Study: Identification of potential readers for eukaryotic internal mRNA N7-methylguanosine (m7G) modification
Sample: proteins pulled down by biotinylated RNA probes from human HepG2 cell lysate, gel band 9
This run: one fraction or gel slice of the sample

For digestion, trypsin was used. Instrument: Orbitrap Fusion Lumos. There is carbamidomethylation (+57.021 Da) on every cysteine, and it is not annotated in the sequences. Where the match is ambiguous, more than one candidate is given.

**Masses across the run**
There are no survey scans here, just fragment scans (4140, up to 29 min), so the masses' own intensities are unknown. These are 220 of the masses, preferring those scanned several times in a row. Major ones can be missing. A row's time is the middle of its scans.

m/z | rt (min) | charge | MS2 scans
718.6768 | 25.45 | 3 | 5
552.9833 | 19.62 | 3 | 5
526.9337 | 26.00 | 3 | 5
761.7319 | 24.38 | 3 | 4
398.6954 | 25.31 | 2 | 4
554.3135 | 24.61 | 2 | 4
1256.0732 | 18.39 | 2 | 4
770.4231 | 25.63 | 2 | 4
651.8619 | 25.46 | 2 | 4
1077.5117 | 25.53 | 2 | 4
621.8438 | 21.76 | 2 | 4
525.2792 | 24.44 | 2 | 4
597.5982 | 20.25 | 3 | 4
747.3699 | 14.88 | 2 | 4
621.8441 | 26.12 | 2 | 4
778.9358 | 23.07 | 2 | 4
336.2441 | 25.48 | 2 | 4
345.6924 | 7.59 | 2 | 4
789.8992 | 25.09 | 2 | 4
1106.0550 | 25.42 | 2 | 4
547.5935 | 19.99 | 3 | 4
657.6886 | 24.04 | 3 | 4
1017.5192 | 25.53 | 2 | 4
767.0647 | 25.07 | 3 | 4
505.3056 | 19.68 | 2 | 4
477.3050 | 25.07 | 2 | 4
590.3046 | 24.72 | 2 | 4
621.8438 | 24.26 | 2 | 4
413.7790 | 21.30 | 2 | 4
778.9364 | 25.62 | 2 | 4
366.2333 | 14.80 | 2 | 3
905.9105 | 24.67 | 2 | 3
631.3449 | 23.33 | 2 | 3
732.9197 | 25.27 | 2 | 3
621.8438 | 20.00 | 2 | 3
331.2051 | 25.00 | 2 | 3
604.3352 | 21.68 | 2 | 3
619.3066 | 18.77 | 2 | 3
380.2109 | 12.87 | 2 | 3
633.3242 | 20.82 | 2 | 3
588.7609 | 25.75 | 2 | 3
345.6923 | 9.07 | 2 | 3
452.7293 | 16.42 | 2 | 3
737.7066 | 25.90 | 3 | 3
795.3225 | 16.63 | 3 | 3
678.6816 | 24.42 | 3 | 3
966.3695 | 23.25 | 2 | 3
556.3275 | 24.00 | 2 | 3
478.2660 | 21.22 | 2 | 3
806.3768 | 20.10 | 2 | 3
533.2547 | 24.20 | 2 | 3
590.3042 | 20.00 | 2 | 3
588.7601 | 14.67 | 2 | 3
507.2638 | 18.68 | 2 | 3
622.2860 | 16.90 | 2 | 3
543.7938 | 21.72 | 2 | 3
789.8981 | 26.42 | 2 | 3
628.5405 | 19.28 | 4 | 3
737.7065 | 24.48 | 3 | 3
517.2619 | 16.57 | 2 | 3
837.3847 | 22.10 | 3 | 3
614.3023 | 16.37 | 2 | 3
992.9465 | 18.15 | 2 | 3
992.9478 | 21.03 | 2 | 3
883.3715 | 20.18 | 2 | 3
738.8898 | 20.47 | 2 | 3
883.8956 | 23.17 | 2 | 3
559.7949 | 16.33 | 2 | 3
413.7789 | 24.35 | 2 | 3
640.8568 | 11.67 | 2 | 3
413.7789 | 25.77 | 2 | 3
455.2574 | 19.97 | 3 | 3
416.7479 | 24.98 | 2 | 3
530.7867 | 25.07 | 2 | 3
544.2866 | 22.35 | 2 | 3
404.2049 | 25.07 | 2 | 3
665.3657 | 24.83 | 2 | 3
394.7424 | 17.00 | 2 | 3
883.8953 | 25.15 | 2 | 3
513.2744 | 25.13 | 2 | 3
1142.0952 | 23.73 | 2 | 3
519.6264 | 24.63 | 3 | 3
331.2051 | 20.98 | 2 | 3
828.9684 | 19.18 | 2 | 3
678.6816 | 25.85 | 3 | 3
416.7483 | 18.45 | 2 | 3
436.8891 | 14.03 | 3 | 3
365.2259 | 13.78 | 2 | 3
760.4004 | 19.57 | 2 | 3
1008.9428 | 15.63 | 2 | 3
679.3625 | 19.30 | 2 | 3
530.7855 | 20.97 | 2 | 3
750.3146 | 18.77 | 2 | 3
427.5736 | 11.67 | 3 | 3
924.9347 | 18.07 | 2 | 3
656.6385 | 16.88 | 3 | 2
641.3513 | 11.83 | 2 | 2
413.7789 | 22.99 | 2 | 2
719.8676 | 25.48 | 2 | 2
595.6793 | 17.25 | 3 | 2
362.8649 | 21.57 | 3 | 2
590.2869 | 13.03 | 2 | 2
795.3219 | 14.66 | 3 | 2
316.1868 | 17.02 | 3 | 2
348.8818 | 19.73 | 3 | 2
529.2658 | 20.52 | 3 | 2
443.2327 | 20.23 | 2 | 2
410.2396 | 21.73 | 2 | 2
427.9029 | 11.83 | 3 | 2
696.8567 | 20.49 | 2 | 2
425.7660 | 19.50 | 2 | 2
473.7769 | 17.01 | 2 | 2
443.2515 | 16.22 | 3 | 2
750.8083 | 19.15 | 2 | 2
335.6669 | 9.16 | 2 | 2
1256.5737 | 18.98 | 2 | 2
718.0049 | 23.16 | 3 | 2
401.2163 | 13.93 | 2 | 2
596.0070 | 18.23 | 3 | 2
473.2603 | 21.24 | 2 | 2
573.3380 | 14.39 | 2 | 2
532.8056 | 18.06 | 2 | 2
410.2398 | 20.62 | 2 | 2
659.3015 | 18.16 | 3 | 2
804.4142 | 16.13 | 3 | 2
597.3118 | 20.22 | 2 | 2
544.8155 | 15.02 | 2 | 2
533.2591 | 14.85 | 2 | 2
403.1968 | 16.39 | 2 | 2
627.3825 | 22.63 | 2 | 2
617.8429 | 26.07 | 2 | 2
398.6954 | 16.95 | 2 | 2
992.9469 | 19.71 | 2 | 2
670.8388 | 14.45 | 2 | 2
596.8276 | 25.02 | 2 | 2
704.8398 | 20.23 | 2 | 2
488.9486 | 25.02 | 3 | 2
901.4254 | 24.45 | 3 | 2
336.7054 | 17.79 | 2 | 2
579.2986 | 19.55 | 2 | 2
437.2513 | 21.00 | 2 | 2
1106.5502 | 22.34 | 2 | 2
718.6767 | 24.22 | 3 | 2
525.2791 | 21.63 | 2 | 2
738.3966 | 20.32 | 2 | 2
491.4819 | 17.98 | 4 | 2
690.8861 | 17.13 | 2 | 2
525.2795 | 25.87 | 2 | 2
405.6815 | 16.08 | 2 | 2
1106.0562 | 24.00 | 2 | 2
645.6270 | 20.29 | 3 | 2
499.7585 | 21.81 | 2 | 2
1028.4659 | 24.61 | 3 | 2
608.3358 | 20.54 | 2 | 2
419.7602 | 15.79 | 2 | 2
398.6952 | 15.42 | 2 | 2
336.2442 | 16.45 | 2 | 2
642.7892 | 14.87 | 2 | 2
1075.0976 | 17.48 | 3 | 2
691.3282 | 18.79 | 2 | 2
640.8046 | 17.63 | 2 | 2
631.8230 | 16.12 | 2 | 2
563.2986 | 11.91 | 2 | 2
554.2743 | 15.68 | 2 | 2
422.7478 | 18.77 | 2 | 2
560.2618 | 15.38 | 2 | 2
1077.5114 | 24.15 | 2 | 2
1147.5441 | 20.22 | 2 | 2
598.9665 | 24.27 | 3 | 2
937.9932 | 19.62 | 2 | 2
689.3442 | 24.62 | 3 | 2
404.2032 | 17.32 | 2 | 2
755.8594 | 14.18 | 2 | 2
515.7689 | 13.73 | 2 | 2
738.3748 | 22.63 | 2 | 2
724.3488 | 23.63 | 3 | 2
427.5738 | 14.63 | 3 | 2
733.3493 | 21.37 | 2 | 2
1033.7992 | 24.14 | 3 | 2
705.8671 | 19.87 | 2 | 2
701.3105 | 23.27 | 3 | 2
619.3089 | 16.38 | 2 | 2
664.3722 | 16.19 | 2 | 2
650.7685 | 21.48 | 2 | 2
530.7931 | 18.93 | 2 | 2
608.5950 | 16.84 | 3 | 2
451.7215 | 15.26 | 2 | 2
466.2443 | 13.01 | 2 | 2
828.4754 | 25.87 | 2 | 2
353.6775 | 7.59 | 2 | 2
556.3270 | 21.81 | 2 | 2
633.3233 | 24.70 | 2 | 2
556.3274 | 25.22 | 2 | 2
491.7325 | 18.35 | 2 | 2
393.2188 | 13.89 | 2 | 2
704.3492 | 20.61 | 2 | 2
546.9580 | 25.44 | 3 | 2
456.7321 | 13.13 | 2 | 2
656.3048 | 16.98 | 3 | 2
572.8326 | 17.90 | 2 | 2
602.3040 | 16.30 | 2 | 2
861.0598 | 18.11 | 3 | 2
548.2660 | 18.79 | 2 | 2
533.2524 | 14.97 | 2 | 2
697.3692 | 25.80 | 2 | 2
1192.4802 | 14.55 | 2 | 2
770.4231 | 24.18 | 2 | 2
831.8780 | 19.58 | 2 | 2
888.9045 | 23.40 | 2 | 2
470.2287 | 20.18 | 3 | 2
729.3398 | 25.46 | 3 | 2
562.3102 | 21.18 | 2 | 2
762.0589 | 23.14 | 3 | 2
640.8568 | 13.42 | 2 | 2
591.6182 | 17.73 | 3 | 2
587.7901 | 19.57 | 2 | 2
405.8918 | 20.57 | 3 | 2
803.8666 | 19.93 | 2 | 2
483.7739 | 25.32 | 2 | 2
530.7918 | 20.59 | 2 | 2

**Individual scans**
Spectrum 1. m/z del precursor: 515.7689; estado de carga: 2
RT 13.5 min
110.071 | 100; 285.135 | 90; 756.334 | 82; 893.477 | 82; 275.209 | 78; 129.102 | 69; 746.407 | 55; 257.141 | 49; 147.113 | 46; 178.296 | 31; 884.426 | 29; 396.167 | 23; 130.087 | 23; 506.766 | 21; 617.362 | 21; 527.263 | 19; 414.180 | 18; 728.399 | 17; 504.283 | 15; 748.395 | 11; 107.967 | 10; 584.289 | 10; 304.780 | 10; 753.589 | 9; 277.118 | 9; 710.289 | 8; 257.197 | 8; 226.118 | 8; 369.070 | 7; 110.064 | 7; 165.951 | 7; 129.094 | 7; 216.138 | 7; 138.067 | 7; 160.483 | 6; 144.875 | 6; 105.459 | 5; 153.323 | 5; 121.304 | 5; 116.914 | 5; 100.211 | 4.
Possible identities:
  HFELGGDKK: 0.99
Protein: Large ribosomal subunit protein eL42 (RPL36A, P83881) (or a close relative)
Peaks accounted for:
| m/z | ion |
|---|---|
| 110.071 | Imm-H |
| 285.135 | b2 |
| 756.334 | b7 |
| 893.477 | y8 |
| 275.209 | y2 |
| 129.102 | y1-H2O |
| 746.407 | y7 |
| 257.141 | a2 |
| 147.113 | y1 |
| 884.426 | b8 |
| 396.167 | b3-H2O |
| 130.087 | y1-NH3 |
| 506.766 | p-H2O++ |
| 617.362 | y6 |
| 527.263 | b4 |
| 414.180 | b3 |
| 728.399 | y7-H2O |
| 504.283 | y5 |
| 584.289 | b5 |
| 277.118 | FE internal |
| 257.197 | y2-H2O |

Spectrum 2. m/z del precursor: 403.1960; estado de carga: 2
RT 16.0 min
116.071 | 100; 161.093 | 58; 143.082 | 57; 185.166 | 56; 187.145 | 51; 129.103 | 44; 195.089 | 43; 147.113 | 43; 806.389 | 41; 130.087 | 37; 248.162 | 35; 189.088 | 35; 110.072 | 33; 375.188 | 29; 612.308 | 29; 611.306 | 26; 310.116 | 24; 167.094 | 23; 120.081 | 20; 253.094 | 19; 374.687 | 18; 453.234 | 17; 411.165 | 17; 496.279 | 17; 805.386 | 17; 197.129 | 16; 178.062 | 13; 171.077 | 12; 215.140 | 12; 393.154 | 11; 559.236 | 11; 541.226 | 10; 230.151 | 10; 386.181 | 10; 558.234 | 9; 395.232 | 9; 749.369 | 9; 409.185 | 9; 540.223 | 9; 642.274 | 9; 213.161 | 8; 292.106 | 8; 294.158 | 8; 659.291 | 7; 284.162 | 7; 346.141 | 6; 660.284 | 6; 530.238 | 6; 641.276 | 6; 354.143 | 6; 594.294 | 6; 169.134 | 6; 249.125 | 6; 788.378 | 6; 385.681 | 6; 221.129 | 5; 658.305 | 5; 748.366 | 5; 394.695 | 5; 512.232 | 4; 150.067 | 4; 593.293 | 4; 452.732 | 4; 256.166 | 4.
Possible identities:
  GHDTFTK: 0.99
Protein: Streptavidin (P22629, Streptomyces avidinii), a common contaminant
Peaks accounted for:
| m/z | ion |
|---|---|
| 129.103 | y1-H2O |
| 195.089 | b2 |
| 147.113 | y1 |
| 130.087 | y1-NH3 |
| 248.162 | y2 |
| 110.072 | Imm-H |
| 611.306 | y5 |
| 310.116 | b3 |
| 167.094 | a2 |
| 120.081 | Imm-F |
| 374.687 | y6++ |
| 411.165 | b4 |
| 496.279 | y4 |
| 805.386 | p |
| 393.154 | b4-H2O |
| 230.151 | y2-H2O |
| 558.234 | b5 |
| 395.232 | y3 |
| 540.223 | b5-H2O |
| 292.106 | b3-H2O |
| 530.238 | a5 |
| 641.276 | b6-H2O |
| 354.143 | HDT internal |
| 748.366 | y6 |
| 593.293 | y5-H2O |

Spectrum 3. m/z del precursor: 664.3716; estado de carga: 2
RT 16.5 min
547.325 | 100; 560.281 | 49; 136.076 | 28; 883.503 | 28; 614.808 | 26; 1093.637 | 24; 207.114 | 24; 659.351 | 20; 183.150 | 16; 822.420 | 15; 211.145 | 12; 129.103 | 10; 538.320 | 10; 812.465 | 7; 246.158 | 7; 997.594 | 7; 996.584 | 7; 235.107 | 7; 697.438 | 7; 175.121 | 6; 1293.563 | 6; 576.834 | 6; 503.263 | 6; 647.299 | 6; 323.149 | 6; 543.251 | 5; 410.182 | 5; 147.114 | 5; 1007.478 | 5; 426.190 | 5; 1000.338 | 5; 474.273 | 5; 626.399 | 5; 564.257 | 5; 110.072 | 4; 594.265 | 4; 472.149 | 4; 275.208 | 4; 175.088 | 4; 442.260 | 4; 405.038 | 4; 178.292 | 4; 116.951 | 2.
Possible identities:
  AYPLADAHLTKK: 0.99
Protein: NHP2-like protein 1 (SNU13, P55769)
Peaks accounted for:
| m/z | ion |
|---|---|
| 547.325 | y10++ |
| 136.076 | Imm-Y |
| 883.503 | y8 |
| 1093.637 | y10 |
| 207.114 | a2 |
| 183.150 | PL-CO internal |
| 211.145 | PL internal |
| 129.103 | y1-H2O |
| 538.320 | y10-H2O++ |
| 812.465 | y7 |
| 997.594 | y9 isotope |
| 996.584 | y9 |
| 235.107 | b2 |
| 697.438 | y6 |
| 147.114 | y1 |
| 626.399 | y5 |
| 110.072 | Imm-H |
| 275.208 | y2 |
| 442.260 | y8++ |

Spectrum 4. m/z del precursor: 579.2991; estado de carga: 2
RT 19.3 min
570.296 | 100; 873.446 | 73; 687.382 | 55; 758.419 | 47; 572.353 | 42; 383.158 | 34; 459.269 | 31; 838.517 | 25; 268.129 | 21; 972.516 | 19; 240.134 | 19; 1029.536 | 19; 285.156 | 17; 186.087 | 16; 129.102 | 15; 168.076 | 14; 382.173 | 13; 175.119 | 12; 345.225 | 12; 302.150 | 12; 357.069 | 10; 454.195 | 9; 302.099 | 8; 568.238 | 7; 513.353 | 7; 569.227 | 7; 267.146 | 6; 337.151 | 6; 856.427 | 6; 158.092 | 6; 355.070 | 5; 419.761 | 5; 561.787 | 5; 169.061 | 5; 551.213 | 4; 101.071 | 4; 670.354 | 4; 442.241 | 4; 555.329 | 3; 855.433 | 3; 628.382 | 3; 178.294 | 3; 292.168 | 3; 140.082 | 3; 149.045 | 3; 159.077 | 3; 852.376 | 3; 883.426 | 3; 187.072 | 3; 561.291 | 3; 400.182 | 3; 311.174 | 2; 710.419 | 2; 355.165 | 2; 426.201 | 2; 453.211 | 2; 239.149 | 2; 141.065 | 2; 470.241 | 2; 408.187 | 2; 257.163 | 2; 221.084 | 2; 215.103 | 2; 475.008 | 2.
Possible identities:
  QGVDADINGLR: 0.99
Protein: Keratin, type I cytoskeletal 9 (KRT9, P35527) (or a close relative), a common contaminant
Peaks accounted for:
| m/z | ion |
|---|---|
| 570.296 | p-H2O++ |
| 873.446 | y8 |
| 687.382 | y6 |
| 758.419 | y7 |
| 572.353 | y5 |
| 383.158 | b4-NH3 |
| 459.269 | y4 |
| 268.129 | b3-NH3 |
| 972.516 | y9 |
| 1029.536 | y10 |
| 285.156 | b3 |
| 186.087 | b2 |
| 168.076 | b2-H2O |
| 382.173 | b4-H2O |
| 175.119 | y1 |
| 345.225 | y3 |
| 454.195 | b5-NH3 |
| 302.099 | DAD internal |
| 568.238 | b6-H2O |
| 569.227 | b6-NH3 |
| 267.146 | b3-H2O |
| 856.427 | y8-NH3 |
| 158.092 | a2 |
| 169.061 | b2-NH3 |
| 101.071 | a1 |
| 670.354 | y6-NH3 |
| 442.241 | y4-NH3 |
| 555.329 | y5-NH3 |
| 855.433 | y8-H2O |
| 159.077 | DA-CO internal |
| 852.376 | b9-H2O |
| 187.072 | DA internal |
| 400.182 | b4 |
| 453.211 | b5-H2O |
| 257.163 | a3 |
| 215.103 | VD internal |

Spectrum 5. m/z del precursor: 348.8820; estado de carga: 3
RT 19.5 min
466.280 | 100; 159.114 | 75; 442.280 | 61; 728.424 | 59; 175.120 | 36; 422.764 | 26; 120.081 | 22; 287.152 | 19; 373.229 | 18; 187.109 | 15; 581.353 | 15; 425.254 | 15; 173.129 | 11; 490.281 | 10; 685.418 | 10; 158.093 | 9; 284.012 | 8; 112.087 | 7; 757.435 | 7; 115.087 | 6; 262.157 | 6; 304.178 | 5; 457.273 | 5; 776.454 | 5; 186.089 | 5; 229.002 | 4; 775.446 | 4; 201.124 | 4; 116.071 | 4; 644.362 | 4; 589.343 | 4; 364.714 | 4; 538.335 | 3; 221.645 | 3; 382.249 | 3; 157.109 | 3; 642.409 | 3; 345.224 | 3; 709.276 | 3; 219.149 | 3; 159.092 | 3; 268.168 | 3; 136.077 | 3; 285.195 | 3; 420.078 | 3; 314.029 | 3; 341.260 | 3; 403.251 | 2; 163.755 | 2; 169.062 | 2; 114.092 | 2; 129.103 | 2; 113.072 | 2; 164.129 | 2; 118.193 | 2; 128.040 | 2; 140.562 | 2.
Possible identities:
  ISVFRPGLR: 0.99
Protein: Single-stranded DNA-binding protein, mitochondrial (SSBP1, Q04837)
Peaks accounted for:
| m/z | ion |
|---|---|
| 466.280 | y8++ |
| 159.114 | SV-CO internal |
| 442.280 | y4 |
| 728.424 | y6-NH3 |
| 175.120 | y1 |
| 422.764 | y7++ |
| 120.081 | Imm-F |
| 373.229 | y6++ |
| 187.109 | SV internal |
| 581.353 | y5-NH3 |
| 425.254 | y4-NH3 |
| 173.129 | a2 |
| 490.281 | SVFR internal |
| 158.093 | y1-NH3 |
| 112.087 | Imm-R-NH3 |
| 757.435 | b7 |
| 304.178 | FR internal |
| 457.273 | y8-H2O++ |
| 201.124 | b2 |
| 364.714 | y6-NH3++ |
| 221.645 | y4++ |
| 157.109 | y1-H2O |
| 345.224 | y3 |
| 268.168 | PGL internal |
| 403.251 | VFR internal |

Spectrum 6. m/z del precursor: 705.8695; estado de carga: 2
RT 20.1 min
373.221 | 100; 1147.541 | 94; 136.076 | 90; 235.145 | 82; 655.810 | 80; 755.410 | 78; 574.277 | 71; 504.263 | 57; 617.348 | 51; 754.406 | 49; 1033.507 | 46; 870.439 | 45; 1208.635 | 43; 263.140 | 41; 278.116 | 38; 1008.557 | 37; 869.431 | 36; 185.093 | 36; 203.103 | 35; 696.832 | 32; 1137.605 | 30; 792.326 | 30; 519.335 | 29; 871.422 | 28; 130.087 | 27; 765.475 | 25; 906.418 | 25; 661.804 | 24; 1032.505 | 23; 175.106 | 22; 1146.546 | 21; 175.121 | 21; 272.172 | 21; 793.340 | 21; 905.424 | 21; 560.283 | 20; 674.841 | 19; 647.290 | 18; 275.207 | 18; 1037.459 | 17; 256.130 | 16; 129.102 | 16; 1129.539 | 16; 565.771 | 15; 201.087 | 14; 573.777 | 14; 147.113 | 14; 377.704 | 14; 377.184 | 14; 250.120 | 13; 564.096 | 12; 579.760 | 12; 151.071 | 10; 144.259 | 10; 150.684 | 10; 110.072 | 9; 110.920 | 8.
Possible identities:
  TTAENEFVMLKK: 0.99
Protein: Keratin, type II cytoskeletal 5 (KRT5, P13647) (or a close relative), a common contaminant
Peaks accounted for:
| m/z | ion |
|---|---|
| 1208.635 | y10 |
| 1008.557 | y8 |
| 185.093 | b2-H2O |
| 203.103 | b2 |
| 1137.605 | y9 |
| 519.335 | y4 |
| 130.087 | y1-NH3 |
| 765.475 | y6 |
| 175.106 | a2 |
| 793.340 | b7 |
| 275.207 | y2 |
| 256.130 | b3-H2O |
| 129.102 | y1-H2O |
| 147.113 | y1 |

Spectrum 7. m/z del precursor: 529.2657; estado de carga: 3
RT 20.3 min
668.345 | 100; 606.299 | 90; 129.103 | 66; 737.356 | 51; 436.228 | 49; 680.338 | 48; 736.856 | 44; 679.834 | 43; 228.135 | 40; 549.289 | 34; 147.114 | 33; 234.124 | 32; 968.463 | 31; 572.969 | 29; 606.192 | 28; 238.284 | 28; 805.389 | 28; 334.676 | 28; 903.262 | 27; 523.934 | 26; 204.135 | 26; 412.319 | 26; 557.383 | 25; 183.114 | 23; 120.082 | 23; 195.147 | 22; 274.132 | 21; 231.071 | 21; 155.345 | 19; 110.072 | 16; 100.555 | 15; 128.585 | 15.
Possible identities:
  INFDKYHPGYFGK: 0.99
Protein: Large ribosomal subunit protein uL15 (RPL27A, P46776)
Peaks accounted for:
| m/z | ion |
|---|---|
| 668.345 | y6 |
| 606.299 | y10++ |
| 129.103 | y1-H2O |
| 737.356 | y12++ isotope |
| 680.338 | y11++ isotope |
| 736.856 | y12++ |
| 679.834 | y11++ |
| 228.135 | b2 |
| 147.114 | y1 |
| 968.463 | y8 |
| 334.676 | y6++ |
| 204.135 | y2 |
| 120.082 | Imm-F |
| 110.072 | Imm-H |

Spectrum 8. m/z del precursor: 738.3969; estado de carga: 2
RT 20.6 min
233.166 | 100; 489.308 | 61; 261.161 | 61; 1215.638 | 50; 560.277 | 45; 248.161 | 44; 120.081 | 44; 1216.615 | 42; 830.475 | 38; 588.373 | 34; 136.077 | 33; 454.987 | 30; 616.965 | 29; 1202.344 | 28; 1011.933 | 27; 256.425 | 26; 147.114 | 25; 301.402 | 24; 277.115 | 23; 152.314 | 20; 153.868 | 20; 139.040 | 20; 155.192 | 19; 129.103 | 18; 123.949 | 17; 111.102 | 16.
Possible identities:
  FLEQQNQVLQTK: 0.99
Protein: Keratin, type II cytoskeletal 1 (KRT1, P04264) (or a close relative), a common contaminant
Peaks accounted for:
| m/z | ion |
|---|---|
| 233.166 | a2 |
| 489.308 | y4 |
| 261.161 | b2 |
| 1215.638 | y10 |
| 248.161 | y2 |
| 120.081 | Imm-F |
| 830.475 | y7 |
| 588.373 | y5 |
| 147.114 | y1 |
| 129.103 | y1-H2O |

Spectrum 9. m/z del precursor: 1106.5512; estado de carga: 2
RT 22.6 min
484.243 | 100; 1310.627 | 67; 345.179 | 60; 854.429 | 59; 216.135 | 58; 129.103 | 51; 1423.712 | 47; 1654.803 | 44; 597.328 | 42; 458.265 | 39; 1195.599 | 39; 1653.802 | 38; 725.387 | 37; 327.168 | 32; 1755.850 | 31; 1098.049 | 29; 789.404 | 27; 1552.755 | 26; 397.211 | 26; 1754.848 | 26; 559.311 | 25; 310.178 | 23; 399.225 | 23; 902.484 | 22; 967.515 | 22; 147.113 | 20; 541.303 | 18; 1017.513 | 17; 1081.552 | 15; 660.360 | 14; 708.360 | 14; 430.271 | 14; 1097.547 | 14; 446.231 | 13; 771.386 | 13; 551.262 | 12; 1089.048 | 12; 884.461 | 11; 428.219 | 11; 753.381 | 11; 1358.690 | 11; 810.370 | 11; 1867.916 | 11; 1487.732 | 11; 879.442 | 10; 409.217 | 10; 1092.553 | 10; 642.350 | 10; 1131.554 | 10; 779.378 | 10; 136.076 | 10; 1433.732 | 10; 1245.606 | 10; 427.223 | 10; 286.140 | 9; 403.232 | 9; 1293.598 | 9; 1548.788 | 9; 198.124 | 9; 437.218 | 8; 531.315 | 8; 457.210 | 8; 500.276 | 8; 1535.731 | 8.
Possible identities:
  SKELTTEIDNNIEQISSYK: 0.99
Protein: Keratin, type I cytoskeletal 10 (KRT10, P13645) (or a close relative), a common contaminant
Peaks accounted for:
| m/z | ion |
|---|---|
| 484.243 | y4 |
| 1310.627 | y11 |
| 345.179 | b3 |
| 854.429 | y7 |
| 216.135 | b2 |
| 129.103 | y1-H2O |
| 1423.712 | y12 |
| 1654.803 | y14 isotope |
| 597.328 | y5 |
| 458.265 | b4 |
| 1195.599 | y10 |
| 1653.802 | y14 |
| 725.387 | y6 |
| 327.168 | b3-H2O |
| 1755.850 | y15 isotope |
| 1098.049 | p-NH3++ |
| 789.404 | b7 |
| 1552.755 | y13 |
| 397.211 | y3 |
| 1754.848 | y15 |
| 559.311 | b5 |
| 310.178 | y2 |
| 902.484 | b8 |
| 967.515 | y8 |
| 147.113 | y1 |
| 541.303 | b5-H2O |
| 1017.513 | b9 |
| 1081.552 | y9 |
| 660.360 | b6 |
| 708.360 | y6-NH3 |
| 430.271 | a4 |
| 1097.547 | p-H2O++ |
| 771.386 | b7-H2O |
| 1358.690 | b12 |
| 1487.732 | b13 |
| 642.350 | b6-H2O |
| 1131.554 | b10 |
| 136.076 | Imm-Y |
| 1245.606 | b11 |
| 1293.598 | y11-NH3 |
| 198.124 | b2-H2O |
| 531.315 | a5 |
| 457.210 | IDNN internal |
| 1535.731 | y13-NH3 |
Looks chimeric with: LGEHNIDVLEGNEQFINAAK (2+, m/z 1106.06): y4 403.232, b4 437.218, b5 551.262, b7 779.378

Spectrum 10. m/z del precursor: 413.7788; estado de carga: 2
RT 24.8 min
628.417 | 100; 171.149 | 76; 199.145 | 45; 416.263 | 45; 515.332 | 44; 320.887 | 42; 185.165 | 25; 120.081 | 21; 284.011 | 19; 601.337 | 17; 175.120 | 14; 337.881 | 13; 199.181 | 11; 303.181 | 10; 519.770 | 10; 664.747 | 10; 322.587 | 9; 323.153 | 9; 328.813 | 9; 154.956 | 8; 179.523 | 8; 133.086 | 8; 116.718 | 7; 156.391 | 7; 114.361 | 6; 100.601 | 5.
Possible identities:
  VVLVLAGR: 0.99
Protein: Large ribosomal subunit protein eL27 (RPL27, P61353)
Peaks accounted for:
| m/z | ion |
|---|---|
| 628.417 | y6 |
| 171.149 | a2 |
| 199.145 | b2 |
| 416.263 | y4 |
| 515.332 | y5 |
| 175.120 | y1 |
| 303.181 | y3 |

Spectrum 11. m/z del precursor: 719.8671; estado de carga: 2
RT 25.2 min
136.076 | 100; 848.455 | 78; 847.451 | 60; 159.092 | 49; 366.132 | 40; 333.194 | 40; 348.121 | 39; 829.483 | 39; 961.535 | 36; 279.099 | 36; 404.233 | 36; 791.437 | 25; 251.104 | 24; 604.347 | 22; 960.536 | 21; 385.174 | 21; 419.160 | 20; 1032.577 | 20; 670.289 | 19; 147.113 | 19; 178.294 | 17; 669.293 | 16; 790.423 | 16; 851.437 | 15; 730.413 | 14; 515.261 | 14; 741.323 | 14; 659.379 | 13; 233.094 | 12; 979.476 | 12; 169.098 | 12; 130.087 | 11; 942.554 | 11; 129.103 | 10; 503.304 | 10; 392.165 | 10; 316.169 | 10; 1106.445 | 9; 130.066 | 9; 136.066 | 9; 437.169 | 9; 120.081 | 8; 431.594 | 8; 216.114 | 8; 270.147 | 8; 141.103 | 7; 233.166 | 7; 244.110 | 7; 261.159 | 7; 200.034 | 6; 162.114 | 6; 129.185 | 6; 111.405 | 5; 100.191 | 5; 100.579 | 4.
Possible identities:
  YSDMIVAAIQAEK: 0.99
Protein: Histone H1.0 (H1-0, P07305)
Peaks accounted for:
| m/z | ion |
|---|---|
| 136.076 | Imm-Y |
| 366.132 | b3 |
| 348.121 | b3-H2O |
| 829.483 | y8 |
| 251.104 | b2 |
| 147.113 | y1 |
| 730.413 | y7 |
| 659.379 | y6 |
| 233.094 | b2-H2O |
| 130.087 | y1-NH3 |
| 942.554 | y9 |
| 129.103 | y1-H2O |
Looks chimeric with: YDSAPATDGSGTALGWTVAWK (3+, m/z 718.68): b2 279.099, y2 333.194, y3 404.233, b4 437.169, y4 503.304, y5 604.347, y7 847.451, y8 960.536

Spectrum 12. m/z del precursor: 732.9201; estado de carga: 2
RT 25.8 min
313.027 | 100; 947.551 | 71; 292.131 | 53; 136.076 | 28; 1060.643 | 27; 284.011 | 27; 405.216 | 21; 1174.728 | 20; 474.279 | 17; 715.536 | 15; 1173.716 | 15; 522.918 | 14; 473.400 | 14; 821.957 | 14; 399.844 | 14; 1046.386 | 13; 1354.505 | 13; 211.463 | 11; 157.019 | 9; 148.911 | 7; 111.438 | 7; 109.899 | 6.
Possible identities:
  YQILPLHSQIPR: 0.90
Protein: ATP-dependent RNA helicase A (DHX9, Q08211)
Peaks accounted for:
| m/z | ion |
|---|---|
| 947.551 | y8 |
| 292.131 | b2 |
| 136.076 | Imm-Y |
| 1060.643 | y9 |
| 405.216 | b3 |
| 1174.728 | y10 isotope |
| 474.279 | y8++ |
| 1173.716 | y10 |

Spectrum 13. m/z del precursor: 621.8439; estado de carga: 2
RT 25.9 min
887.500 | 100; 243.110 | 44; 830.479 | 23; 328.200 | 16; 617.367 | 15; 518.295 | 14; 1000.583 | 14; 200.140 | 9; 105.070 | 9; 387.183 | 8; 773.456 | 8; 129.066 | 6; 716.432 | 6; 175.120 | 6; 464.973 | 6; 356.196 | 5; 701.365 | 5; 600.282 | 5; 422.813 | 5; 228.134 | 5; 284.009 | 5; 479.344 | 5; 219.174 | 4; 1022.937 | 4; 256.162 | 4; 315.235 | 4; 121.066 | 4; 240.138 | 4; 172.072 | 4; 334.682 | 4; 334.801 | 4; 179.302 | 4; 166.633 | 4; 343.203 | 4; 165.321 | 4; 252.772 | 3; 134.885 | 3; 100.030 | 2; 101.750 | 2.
Possible identities:
  AGNLGGGVVTIER: 0.99
Protein: Large ribosomal subunit protein eL22 (RPL22, P35268)
Peaks accounted for:
| m/z | ion |
|---|---|
| 887.500 | y9 |
| 243.110 | b3 |
| 830.479 | y8 |
| 328.200 | a4 |
| 617.367 | y5 |
| 518.295 | y4 |
| 1000.583 | y10 |
| 200.140 | NL-CO internal |
| 773.456 | y7 |
| 129.066 | b2 |
| 716.432 | y6 |
| 175.120 | y1 |
| 356.196 | b4 |
| 228.134 | NL internal |
| 172.072 | GN internal |

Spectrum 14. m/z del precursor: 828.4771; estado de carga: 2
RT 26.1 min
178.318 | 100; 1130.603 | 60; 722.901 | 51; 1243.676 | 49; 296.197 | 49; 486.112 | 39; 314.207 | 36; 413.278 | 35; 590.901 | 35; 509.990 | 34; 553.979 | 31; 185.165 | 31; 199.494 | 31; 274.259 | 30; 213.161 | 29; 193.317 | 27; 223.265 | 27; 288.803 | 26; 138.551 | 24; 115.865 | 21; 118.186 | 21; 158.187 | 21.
Possible identities:
  VLTVINQTQKENLR: 0.90
Protein: Large ribosomal subunit protein uL29 (RPL35, P42766)
Peaks accounted for:
| m/z | ion |
|---|---|
| 1130.603 | y9 |
| 1243.676 | y10 |
| 296.197 | b3-H2O |
| 314.207 | b3 |
| 413.278 | b4 |
| 185.165 | a2 |
| 213.161 | b2 |

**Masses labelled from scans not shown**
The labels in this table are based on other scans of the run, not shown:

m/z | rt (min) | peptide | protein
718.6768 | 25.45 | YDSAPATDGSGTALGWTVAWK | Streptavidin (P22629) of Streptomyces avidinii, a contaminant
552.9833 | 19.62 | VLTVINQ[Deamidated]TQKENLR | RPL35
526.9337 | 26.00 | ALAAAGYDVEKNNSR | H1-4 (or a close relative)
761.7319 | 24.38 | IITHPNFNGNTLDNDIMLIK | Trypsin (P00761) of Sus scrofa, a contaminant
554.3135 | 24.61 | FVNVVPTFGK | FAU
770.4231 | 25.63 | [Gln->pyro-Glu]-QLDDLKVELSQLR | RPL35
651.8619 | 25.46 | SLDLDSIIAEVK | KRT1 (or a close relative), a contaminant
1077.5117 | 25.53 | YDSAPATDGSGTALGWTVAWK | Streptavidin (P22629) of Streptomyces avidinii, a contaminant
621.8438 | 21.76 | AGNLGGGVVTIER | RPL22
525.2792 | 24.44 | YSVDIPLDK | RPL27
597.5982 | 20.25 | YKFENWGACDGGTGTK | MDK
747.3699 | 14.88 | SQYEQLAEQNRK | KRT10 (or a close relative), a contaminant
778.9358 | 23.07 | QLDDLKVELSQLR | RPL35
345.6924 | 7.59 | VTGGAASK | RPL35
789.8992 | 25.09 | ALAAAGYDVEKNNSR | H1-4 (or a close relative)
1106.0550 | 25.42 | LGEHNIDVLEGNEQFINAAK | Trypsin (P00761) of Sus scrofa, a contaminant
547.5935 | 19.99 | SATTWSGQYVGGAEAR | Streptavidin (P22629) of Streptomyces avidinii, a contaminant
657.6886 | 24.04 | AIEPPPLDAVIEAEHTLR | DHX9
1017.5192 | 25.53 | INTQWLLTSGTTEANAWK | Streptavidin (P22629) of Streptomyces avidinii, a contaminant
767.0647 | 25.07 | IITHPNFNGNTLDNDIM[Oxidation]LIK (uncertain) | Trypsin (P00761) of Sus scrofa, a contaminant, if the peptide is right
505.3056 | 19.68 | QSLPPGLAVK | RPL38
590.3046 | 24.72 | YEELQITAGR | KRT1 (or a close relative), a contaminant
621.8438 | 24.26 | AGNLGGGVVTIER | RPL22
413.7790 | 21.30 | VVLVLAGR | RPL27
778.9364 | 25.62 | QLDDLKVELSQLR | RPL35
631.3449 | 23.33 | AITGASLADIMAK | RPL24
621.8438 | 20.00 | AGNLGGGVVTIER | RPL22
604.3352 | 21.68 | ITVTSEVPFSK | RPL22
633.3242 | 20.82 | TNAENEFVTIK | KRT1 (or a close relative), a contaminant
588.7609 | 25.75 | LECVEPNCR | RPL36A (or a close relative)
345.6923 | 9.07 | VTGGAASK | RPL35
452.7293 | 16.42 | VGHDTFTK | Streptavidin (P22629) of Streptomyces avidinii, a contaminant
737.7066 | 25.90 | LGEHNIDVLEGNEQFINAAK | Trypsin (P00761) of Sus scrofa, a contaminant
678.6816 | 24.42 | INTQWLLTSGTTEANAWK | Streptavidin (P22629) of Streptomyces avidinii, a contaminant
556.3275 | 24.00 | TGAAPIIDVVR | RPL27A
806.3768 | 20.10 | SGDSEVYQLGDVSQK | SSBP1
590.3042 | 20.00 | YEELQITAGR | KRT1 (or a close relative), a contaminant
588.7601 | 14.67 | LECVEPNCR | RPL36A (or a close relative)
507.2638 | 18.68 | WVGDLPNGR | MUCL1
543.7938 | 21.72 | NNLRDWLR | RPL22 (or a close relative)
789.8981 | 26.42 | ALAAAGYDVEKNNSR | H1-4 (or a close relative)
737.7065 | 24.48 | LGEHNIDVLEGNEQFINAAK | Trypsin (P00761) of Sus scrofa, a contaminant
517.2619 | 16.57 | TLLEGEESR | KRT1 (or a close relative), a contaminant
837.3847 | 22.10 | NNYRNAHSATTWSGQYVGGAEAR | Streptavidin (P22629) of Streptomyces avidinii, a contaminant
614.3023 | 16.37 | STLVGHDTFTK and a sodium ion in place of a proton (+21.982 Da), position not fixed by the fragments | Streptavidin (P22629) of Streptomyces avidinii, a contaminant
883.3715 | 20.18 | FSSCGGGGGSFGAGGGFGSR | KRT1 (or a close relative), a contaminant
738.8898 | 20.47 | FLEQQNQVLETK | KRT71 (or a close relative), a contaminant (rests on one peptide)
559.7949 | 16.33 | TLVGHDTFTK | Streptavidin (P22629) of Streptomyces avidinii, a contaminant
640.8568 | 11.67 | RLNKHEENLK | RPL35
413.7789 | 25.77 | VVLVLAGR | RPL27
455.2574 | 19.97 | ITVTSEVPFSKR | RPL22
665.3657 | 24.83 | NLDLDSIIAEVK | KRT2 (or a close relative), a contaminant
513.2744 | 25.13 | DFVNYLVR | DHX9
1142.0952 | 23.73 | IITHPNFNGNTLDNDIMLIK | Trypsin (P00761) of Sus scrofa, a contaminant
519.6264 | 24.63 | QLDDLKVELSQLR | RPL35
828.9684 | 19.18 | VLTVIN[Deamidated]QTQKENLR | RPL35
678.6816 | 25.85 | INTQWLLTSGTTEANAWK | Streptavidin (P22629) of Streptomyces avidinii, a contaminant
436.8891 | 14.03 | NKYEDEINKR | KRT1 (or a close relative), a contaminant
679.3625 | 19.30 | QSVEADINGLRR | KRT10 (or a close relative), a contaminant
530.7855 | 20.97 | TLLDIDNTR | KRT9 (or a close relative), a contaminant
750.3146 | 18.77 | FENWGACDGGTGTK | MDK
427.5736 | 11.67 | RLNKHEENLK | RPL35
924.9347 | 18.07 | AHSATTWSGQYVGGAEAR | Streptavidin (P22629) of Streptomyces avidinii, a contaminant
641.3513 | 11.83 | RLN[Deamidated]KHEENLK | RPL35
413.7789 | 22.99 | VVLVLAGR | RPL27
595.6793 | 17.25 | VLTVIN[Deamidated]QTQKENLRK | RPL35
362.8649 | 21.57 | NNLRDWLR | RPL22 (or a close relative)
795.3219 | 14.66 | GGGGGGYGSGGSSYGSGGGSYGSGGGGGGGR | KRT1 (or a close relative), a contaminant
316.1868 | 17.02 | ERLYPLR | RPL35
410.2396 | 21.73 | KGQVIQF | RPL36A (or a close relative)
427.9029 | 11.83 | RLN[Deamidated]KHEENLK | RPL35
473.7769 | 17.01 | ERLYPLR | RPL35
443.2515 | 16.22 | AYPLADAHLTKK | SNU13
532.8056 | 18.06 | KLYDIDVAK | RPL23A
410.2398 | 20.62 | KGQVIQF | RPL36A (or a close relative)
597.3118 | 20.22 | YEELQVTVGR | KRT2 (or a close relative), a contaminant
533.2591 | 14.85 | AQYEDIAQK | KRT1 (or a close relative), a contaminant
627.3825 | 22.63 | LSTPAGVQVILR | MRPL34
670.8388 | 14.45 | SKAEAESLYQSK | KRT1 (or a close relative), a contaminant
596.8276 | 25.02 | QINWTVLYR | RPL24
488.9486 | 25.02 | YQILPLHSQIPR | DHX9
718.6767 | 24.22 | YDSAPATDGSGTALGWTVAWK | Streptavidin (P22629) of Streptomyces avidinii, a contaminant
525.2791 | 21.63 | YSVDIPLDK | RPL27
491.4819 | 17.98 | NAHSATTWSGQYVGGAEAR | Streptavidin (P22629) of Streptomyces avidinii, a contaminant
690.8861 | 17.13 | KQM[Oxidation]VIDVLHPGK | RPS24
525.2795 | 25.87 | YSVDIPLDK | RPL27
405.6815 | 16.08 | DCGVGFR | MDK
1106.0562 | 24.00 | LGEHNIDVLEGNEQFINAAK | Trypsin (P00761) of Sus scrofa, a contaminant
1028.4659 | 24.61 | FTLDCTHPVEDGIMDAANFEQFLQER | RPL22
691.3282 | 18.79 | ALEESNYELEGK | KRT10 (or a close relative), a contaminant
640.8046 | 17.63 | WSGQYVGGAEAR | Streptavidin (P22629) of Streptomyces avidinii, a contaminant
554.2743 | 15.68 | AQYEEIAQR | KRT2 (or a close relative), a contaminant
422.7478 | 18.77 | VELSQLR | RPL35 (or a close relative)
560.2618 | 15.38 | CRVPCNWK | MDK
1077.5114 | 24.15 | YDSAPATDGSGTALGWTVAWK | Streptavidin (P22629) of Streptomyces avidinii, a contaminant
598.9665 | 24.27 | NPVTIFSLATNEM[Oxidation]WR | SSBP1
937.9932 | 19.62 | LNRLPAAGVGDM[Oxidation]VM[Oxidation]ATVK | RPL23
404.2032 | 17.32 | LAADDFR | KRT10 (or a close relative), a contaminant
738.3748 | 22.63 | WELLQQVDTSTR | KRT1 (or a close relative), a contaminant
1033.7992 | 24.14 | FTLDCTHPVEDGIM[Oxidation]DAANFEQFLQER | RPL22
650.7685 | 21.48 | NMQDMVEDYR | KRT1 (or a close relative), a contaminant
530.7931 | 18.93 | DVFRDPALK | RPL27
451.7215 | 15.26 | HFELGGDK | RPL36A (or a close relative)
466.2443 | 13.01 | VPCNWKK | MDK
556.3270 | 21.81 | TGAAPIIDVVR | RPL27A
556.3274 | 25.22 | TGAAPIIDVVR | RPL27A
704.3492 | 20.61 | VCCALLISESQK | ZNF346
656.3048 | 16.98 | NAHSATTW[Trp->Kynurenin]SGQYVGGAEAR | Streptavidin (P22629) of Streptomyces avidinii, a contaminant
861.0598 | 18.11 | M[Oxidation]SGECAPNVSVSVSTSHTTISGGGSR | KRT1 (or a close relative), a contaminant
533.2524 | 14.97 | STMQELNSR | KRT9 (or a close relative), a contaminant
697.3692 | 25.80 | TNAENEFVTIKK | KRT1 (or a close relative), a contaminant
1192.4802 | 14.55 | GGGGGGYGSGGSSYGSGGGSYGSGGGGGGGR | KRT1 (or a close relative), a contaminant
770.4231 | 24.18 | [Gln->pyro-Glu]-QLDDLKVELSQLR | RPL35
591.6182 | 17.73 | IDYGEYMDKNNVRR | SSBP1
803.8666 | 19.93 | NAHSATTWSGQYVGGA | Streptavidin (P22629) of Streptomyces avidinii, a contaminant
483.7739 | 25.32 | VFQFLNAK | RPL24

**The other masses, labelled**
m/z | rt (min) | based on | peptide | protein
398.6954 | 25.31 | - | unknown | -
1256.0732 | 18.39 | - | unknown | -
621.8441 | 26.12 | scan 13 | AGNLGGGVVTIER | RPL22
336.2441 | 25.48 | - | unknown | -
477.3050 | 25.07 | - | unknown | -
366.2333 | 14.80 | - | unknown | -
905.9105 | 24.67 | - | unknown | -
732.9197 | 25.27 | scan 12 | YQILPLHSQIPR | DHX9
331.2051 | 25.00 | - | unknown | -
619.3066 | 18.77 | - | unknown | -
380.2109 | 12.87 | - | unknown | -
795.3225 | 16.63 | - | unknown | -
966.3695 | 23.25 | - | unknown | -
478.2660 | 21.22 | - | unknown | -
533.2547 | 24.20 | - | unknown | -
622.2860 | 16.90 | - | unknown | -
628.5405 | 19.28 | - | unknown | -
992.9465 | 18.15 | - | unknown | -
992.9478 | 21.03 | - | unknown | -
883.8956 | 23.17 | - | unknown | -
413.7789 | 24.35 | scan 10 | VVLVLAGR | RPL27
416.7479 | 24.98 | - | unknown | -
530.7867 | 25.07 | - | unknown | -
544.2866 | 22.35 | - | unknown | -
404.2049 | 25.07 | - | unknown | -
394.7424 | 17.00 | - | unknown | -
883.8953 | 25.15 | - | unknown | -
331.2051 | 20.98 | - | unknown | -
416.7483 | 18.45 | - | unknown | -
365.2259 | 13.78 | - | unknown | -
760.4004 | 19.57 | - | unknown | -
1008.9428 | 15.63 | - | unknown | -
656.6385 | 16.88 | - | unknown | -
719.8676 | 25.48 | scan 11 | YSDMIVAAIQAEK | H1-0
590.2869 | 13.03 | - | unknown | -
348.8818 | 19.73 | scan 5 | ISVFRPGLR | SSBP1
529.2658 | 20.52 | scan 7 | INFDKYHPGYFGK | RPL27A
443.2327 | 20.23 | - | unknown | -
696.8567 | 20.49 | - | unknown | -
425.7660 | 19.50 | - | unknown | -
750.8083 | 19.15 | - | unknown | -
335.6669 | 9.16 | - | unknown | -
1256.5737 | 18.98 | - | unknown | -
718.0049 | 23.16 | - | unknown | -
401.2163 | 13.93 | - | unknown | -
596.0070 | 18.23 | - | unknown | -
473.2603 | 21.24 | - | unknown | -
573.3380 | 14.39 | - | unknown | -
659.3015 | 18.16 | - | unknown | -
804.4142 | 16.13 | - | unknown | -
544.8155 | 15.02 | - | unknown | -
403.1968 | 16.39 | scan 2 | GHDTFTK | Streptavidin (P22629) of Streptomyces avidinii, a contaminant
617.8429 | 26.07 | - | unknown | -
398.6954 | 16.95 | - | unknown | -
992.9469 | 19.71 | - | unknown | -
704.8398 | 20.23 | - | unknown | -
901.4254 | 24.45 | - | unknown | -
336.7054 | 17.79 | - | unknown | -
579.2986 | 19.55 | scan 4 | QGVDADINGLR | KRT9 (or a close relative), a contaminant
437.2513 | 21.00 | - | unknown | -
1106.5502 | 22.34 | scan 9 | SKELTTEIDNNIEQISSYK | KRT10 (or a close relative), a contaminant
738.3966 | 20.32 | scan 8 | FLEQQNQVLQTK | KRT1 (or a close relative), a contaminant
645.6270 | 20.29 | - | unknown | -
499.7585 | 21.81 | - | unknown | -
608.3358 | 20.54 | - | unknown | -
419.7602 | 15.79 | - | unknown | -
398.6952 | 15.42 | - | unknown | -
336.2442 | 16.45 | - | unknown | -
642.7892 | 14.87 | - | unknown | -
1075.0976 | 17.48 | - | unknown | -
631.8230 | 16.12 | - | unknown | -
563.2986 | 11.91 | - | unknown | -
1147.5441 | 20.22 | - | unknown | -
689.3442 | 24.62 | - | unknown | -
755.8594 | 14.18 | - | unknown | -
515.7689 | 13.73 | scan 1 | HFELGGDKK | RPL36A (or a close relative)
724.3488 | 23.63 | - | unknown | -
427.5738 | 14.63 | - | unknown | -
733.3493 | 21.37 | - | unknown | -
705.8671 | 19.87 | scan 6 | TTAENEFVMLKK | KRT5 (or a close relative), a contaminant
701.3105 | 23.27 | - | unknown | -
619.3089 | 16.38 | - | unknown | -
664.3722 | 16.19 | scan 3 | AYPLADAHLTKK | SNU13
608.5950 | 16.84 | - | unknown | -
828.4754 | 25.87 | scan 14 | VLTVINQTQKENLR | RPL35
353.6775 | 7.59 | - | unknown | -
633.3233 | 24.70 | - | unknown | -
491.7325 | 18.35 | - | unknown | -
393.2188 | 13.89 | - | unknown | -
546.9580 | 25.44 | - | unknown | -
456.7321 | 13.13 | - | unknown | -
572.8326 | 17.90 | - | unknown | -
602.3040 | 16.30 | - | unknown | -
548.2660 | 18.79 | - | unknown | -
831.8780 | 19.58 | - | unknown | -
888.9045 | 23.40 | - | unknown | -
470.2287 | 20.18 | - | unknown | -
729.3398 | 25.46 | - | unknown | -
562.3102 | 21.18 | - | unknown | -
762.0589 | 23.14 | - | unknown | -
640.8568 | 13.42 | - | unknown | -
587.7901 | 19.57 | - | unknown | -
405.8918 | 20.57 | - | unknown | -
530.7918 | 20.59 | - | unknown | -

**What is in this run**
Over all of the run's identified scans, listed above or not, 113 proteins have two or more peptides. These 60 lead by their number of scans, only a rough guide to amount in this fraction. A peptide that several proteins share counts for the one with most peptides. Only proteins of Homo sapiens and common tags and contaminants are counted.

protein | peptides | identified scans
Streptavidin (P22629, Streptomyces avidinii), a common contaminant | 32 | 205
Keratin, type II cytoskeletal 1 (KRT1, P04264), a common contaminant | 50 | 118
Large ribosomal subunit protein uL29 (RPL35, P42766) | 15 | 105
Trypsin (P00761, Sus scrofa), a common contaminant | 12 | 88
Large ribosomal subunit protein eL22 (RPL22, P35268) | 19 | 73
Keratin, type I cytoskeletal 9 (KRT9, P35527), a common contaminant | 32 | 62
Histone H1.4 (H1-4, P10412) | 11 | 62
Keratin, type I cytoskeletal 10 (KRT10, P13645), a common contaminant | 34 | 60
Keratin, type II cytoskeletal 2 epidermal (KRT2, P35908), a common contaminant | 36 | 56
Large ribosomal subunit protein eL27 (RPL27, P61353) | 13 | 45
Midkine (MDK, P21741) | 12 | 39
Large ribosomal subunit protein eL42 (RPL36A, P83881) | 14 | 36
ATP-dependent RNA helicase A (DHX9, Q08211) | 17 | 34
Large ribosomal subunit protein uL23 (RPL23A, P62750) | 17 | 33
Single-stranded DNA-binding protein, mitochondrial (SSBP1, Q04837) | 13 | 32
Keratin, type I cytoskeletal 14 (KRT14, P02533), a common contaminant | 22 | 31
Keratin, type II cytoskeletal 5 (KRT5, P13647), a common contaminant | 24 | 30
Large ribosomal subunit protein uL15 (RPL27A, P46776) | 14 | 27
Large ribosomal subunit protein uL14 (RPL23, P62829) | 12 | 27
Large ribosomal subunit protein uL24 (RPL26, P61254) | 16 | 25
Large ribosomal subunit protein eL32 (RPL32, P62910) | 12 | 25
Histone H2A type 2-A (H2AC18, Q6FI13) (or a close relative) | 7 | 20
Signal recognition particle 14 kDa protein (SRP14, P37108) | 9 | 19
Hornerin (HRNR, Q86YZ3), a common contaminant | 10 | 18
Cell growth-regulating nucleolar protein (LYAR, Q9NX58) | 11 | 16
NHP2-like protein 1 (SNU13, P55769) | 10 | 16
Large ribosomal subunit protein eL24 (RPL24, P83731) | 8 | 16
Histone H2B type 3-B (H2BC26, Q8N257) (or a close relative) | 6 | 16
Interferon-inducible double-stranded RNA-dependent protein kinase activator A (PRKRA, O75569) | 10 | 15
Desmoplakin (DSP, P15924) | 14 | 14
Large ribosomal subunit protein eL28 (RPL28, P46779) | 11 | 14
Dehydrogenase/reductase SDR family member 2, mitochondrial (DHRS2, Q13268) | 8 | 14
Large ribosomal subunit protein eL38 (RPL38, P63173) | 7 | 14
Small ribosomal subunit protein eS24 (RPS24, P62847) | 5 | 14
Keratin, type II cytoskeletal 6A (KRT6A, P02538), a common contaminant | 11 | 13
Large ribosomal subunit protein eL31 (RPL31, P62899) | 10 | 13
Small ribosomal subunit protein uS12 (RPS23, P62266) | 8 | 13
Putative ribosomal protein eL39-like 5 (RPL39P5, Q59GN2) (or a close relative) | 2 | 13
Small ribosomal subunit protein uS15 (RPS13, P62277) | 9 | 12
Small ribosomal subunit protein uS17 (RPS11, P62280) | 8 | 11
Large ribosomal subunit protein eL37 (RPL37, P61927) | 9 | 10
Small ribosomal subunit protein uS8 (RPS15A, P62244) | 7 | 10
Ubiquitin-like FUBI-ribosomal protein eS30 fusion protein (FAU, P62861) | 3 | 10
Junction plakoglobin (JUP, P14923) | 7 | 9
Replication protein A 14 kDa subunit (RPA3, P35244) | 6 | 9
Filaggrin-2 (FLG2, Q5D862), a common contaminant | 8 | 8
Tumor necrosis factor alpha-induced protein 8-like protein 1 (TNFAIP8L1, Q8WVP5) | 7 | 8
Keratin, type I cytoskeletal 16 (KRT16, P08779), a common contaminant | 7 | 8
Myosin light polypeptide 6 (MYL6, P60660) | 6 | 8
Large ribosomal subunit protein eL36 (RPL36, Q9Y3U8) | 5 | 8
DNA-directed RNA polymerases I and III subunit RPAC2 (POLR1D, P0DPB6) | 5 | 8
Histone H4 (H4C1, P62805) | 5 | 7
Large ribosomal subunit protein eL43 (RPL37A, P61513) | 4 | 7
Large ribosomal subunit protein eL19 (RPL19, P84098) | 5 | 6
Small ribosomal subunit protein eS26 (RPS26, P62854) | 5 | 6
Ubiquitin-ribosomal protein eS31 fusion protein (RPS27A, P62979) | 5 | 6
DNA-directed RNA polymerases I, II, and III subunit RPABC3 (POLR2H, P52434) | 4 | 6
Histone H1.0 (H1-0, P07305) | 3 | 6
H/ACA ribonucleoprotein complex subunit 3 (NOP10, Q9NPE3) | 3 | 6
Small ribosomal subunit protein eS25 (RPS25, P62851) | 5 | 5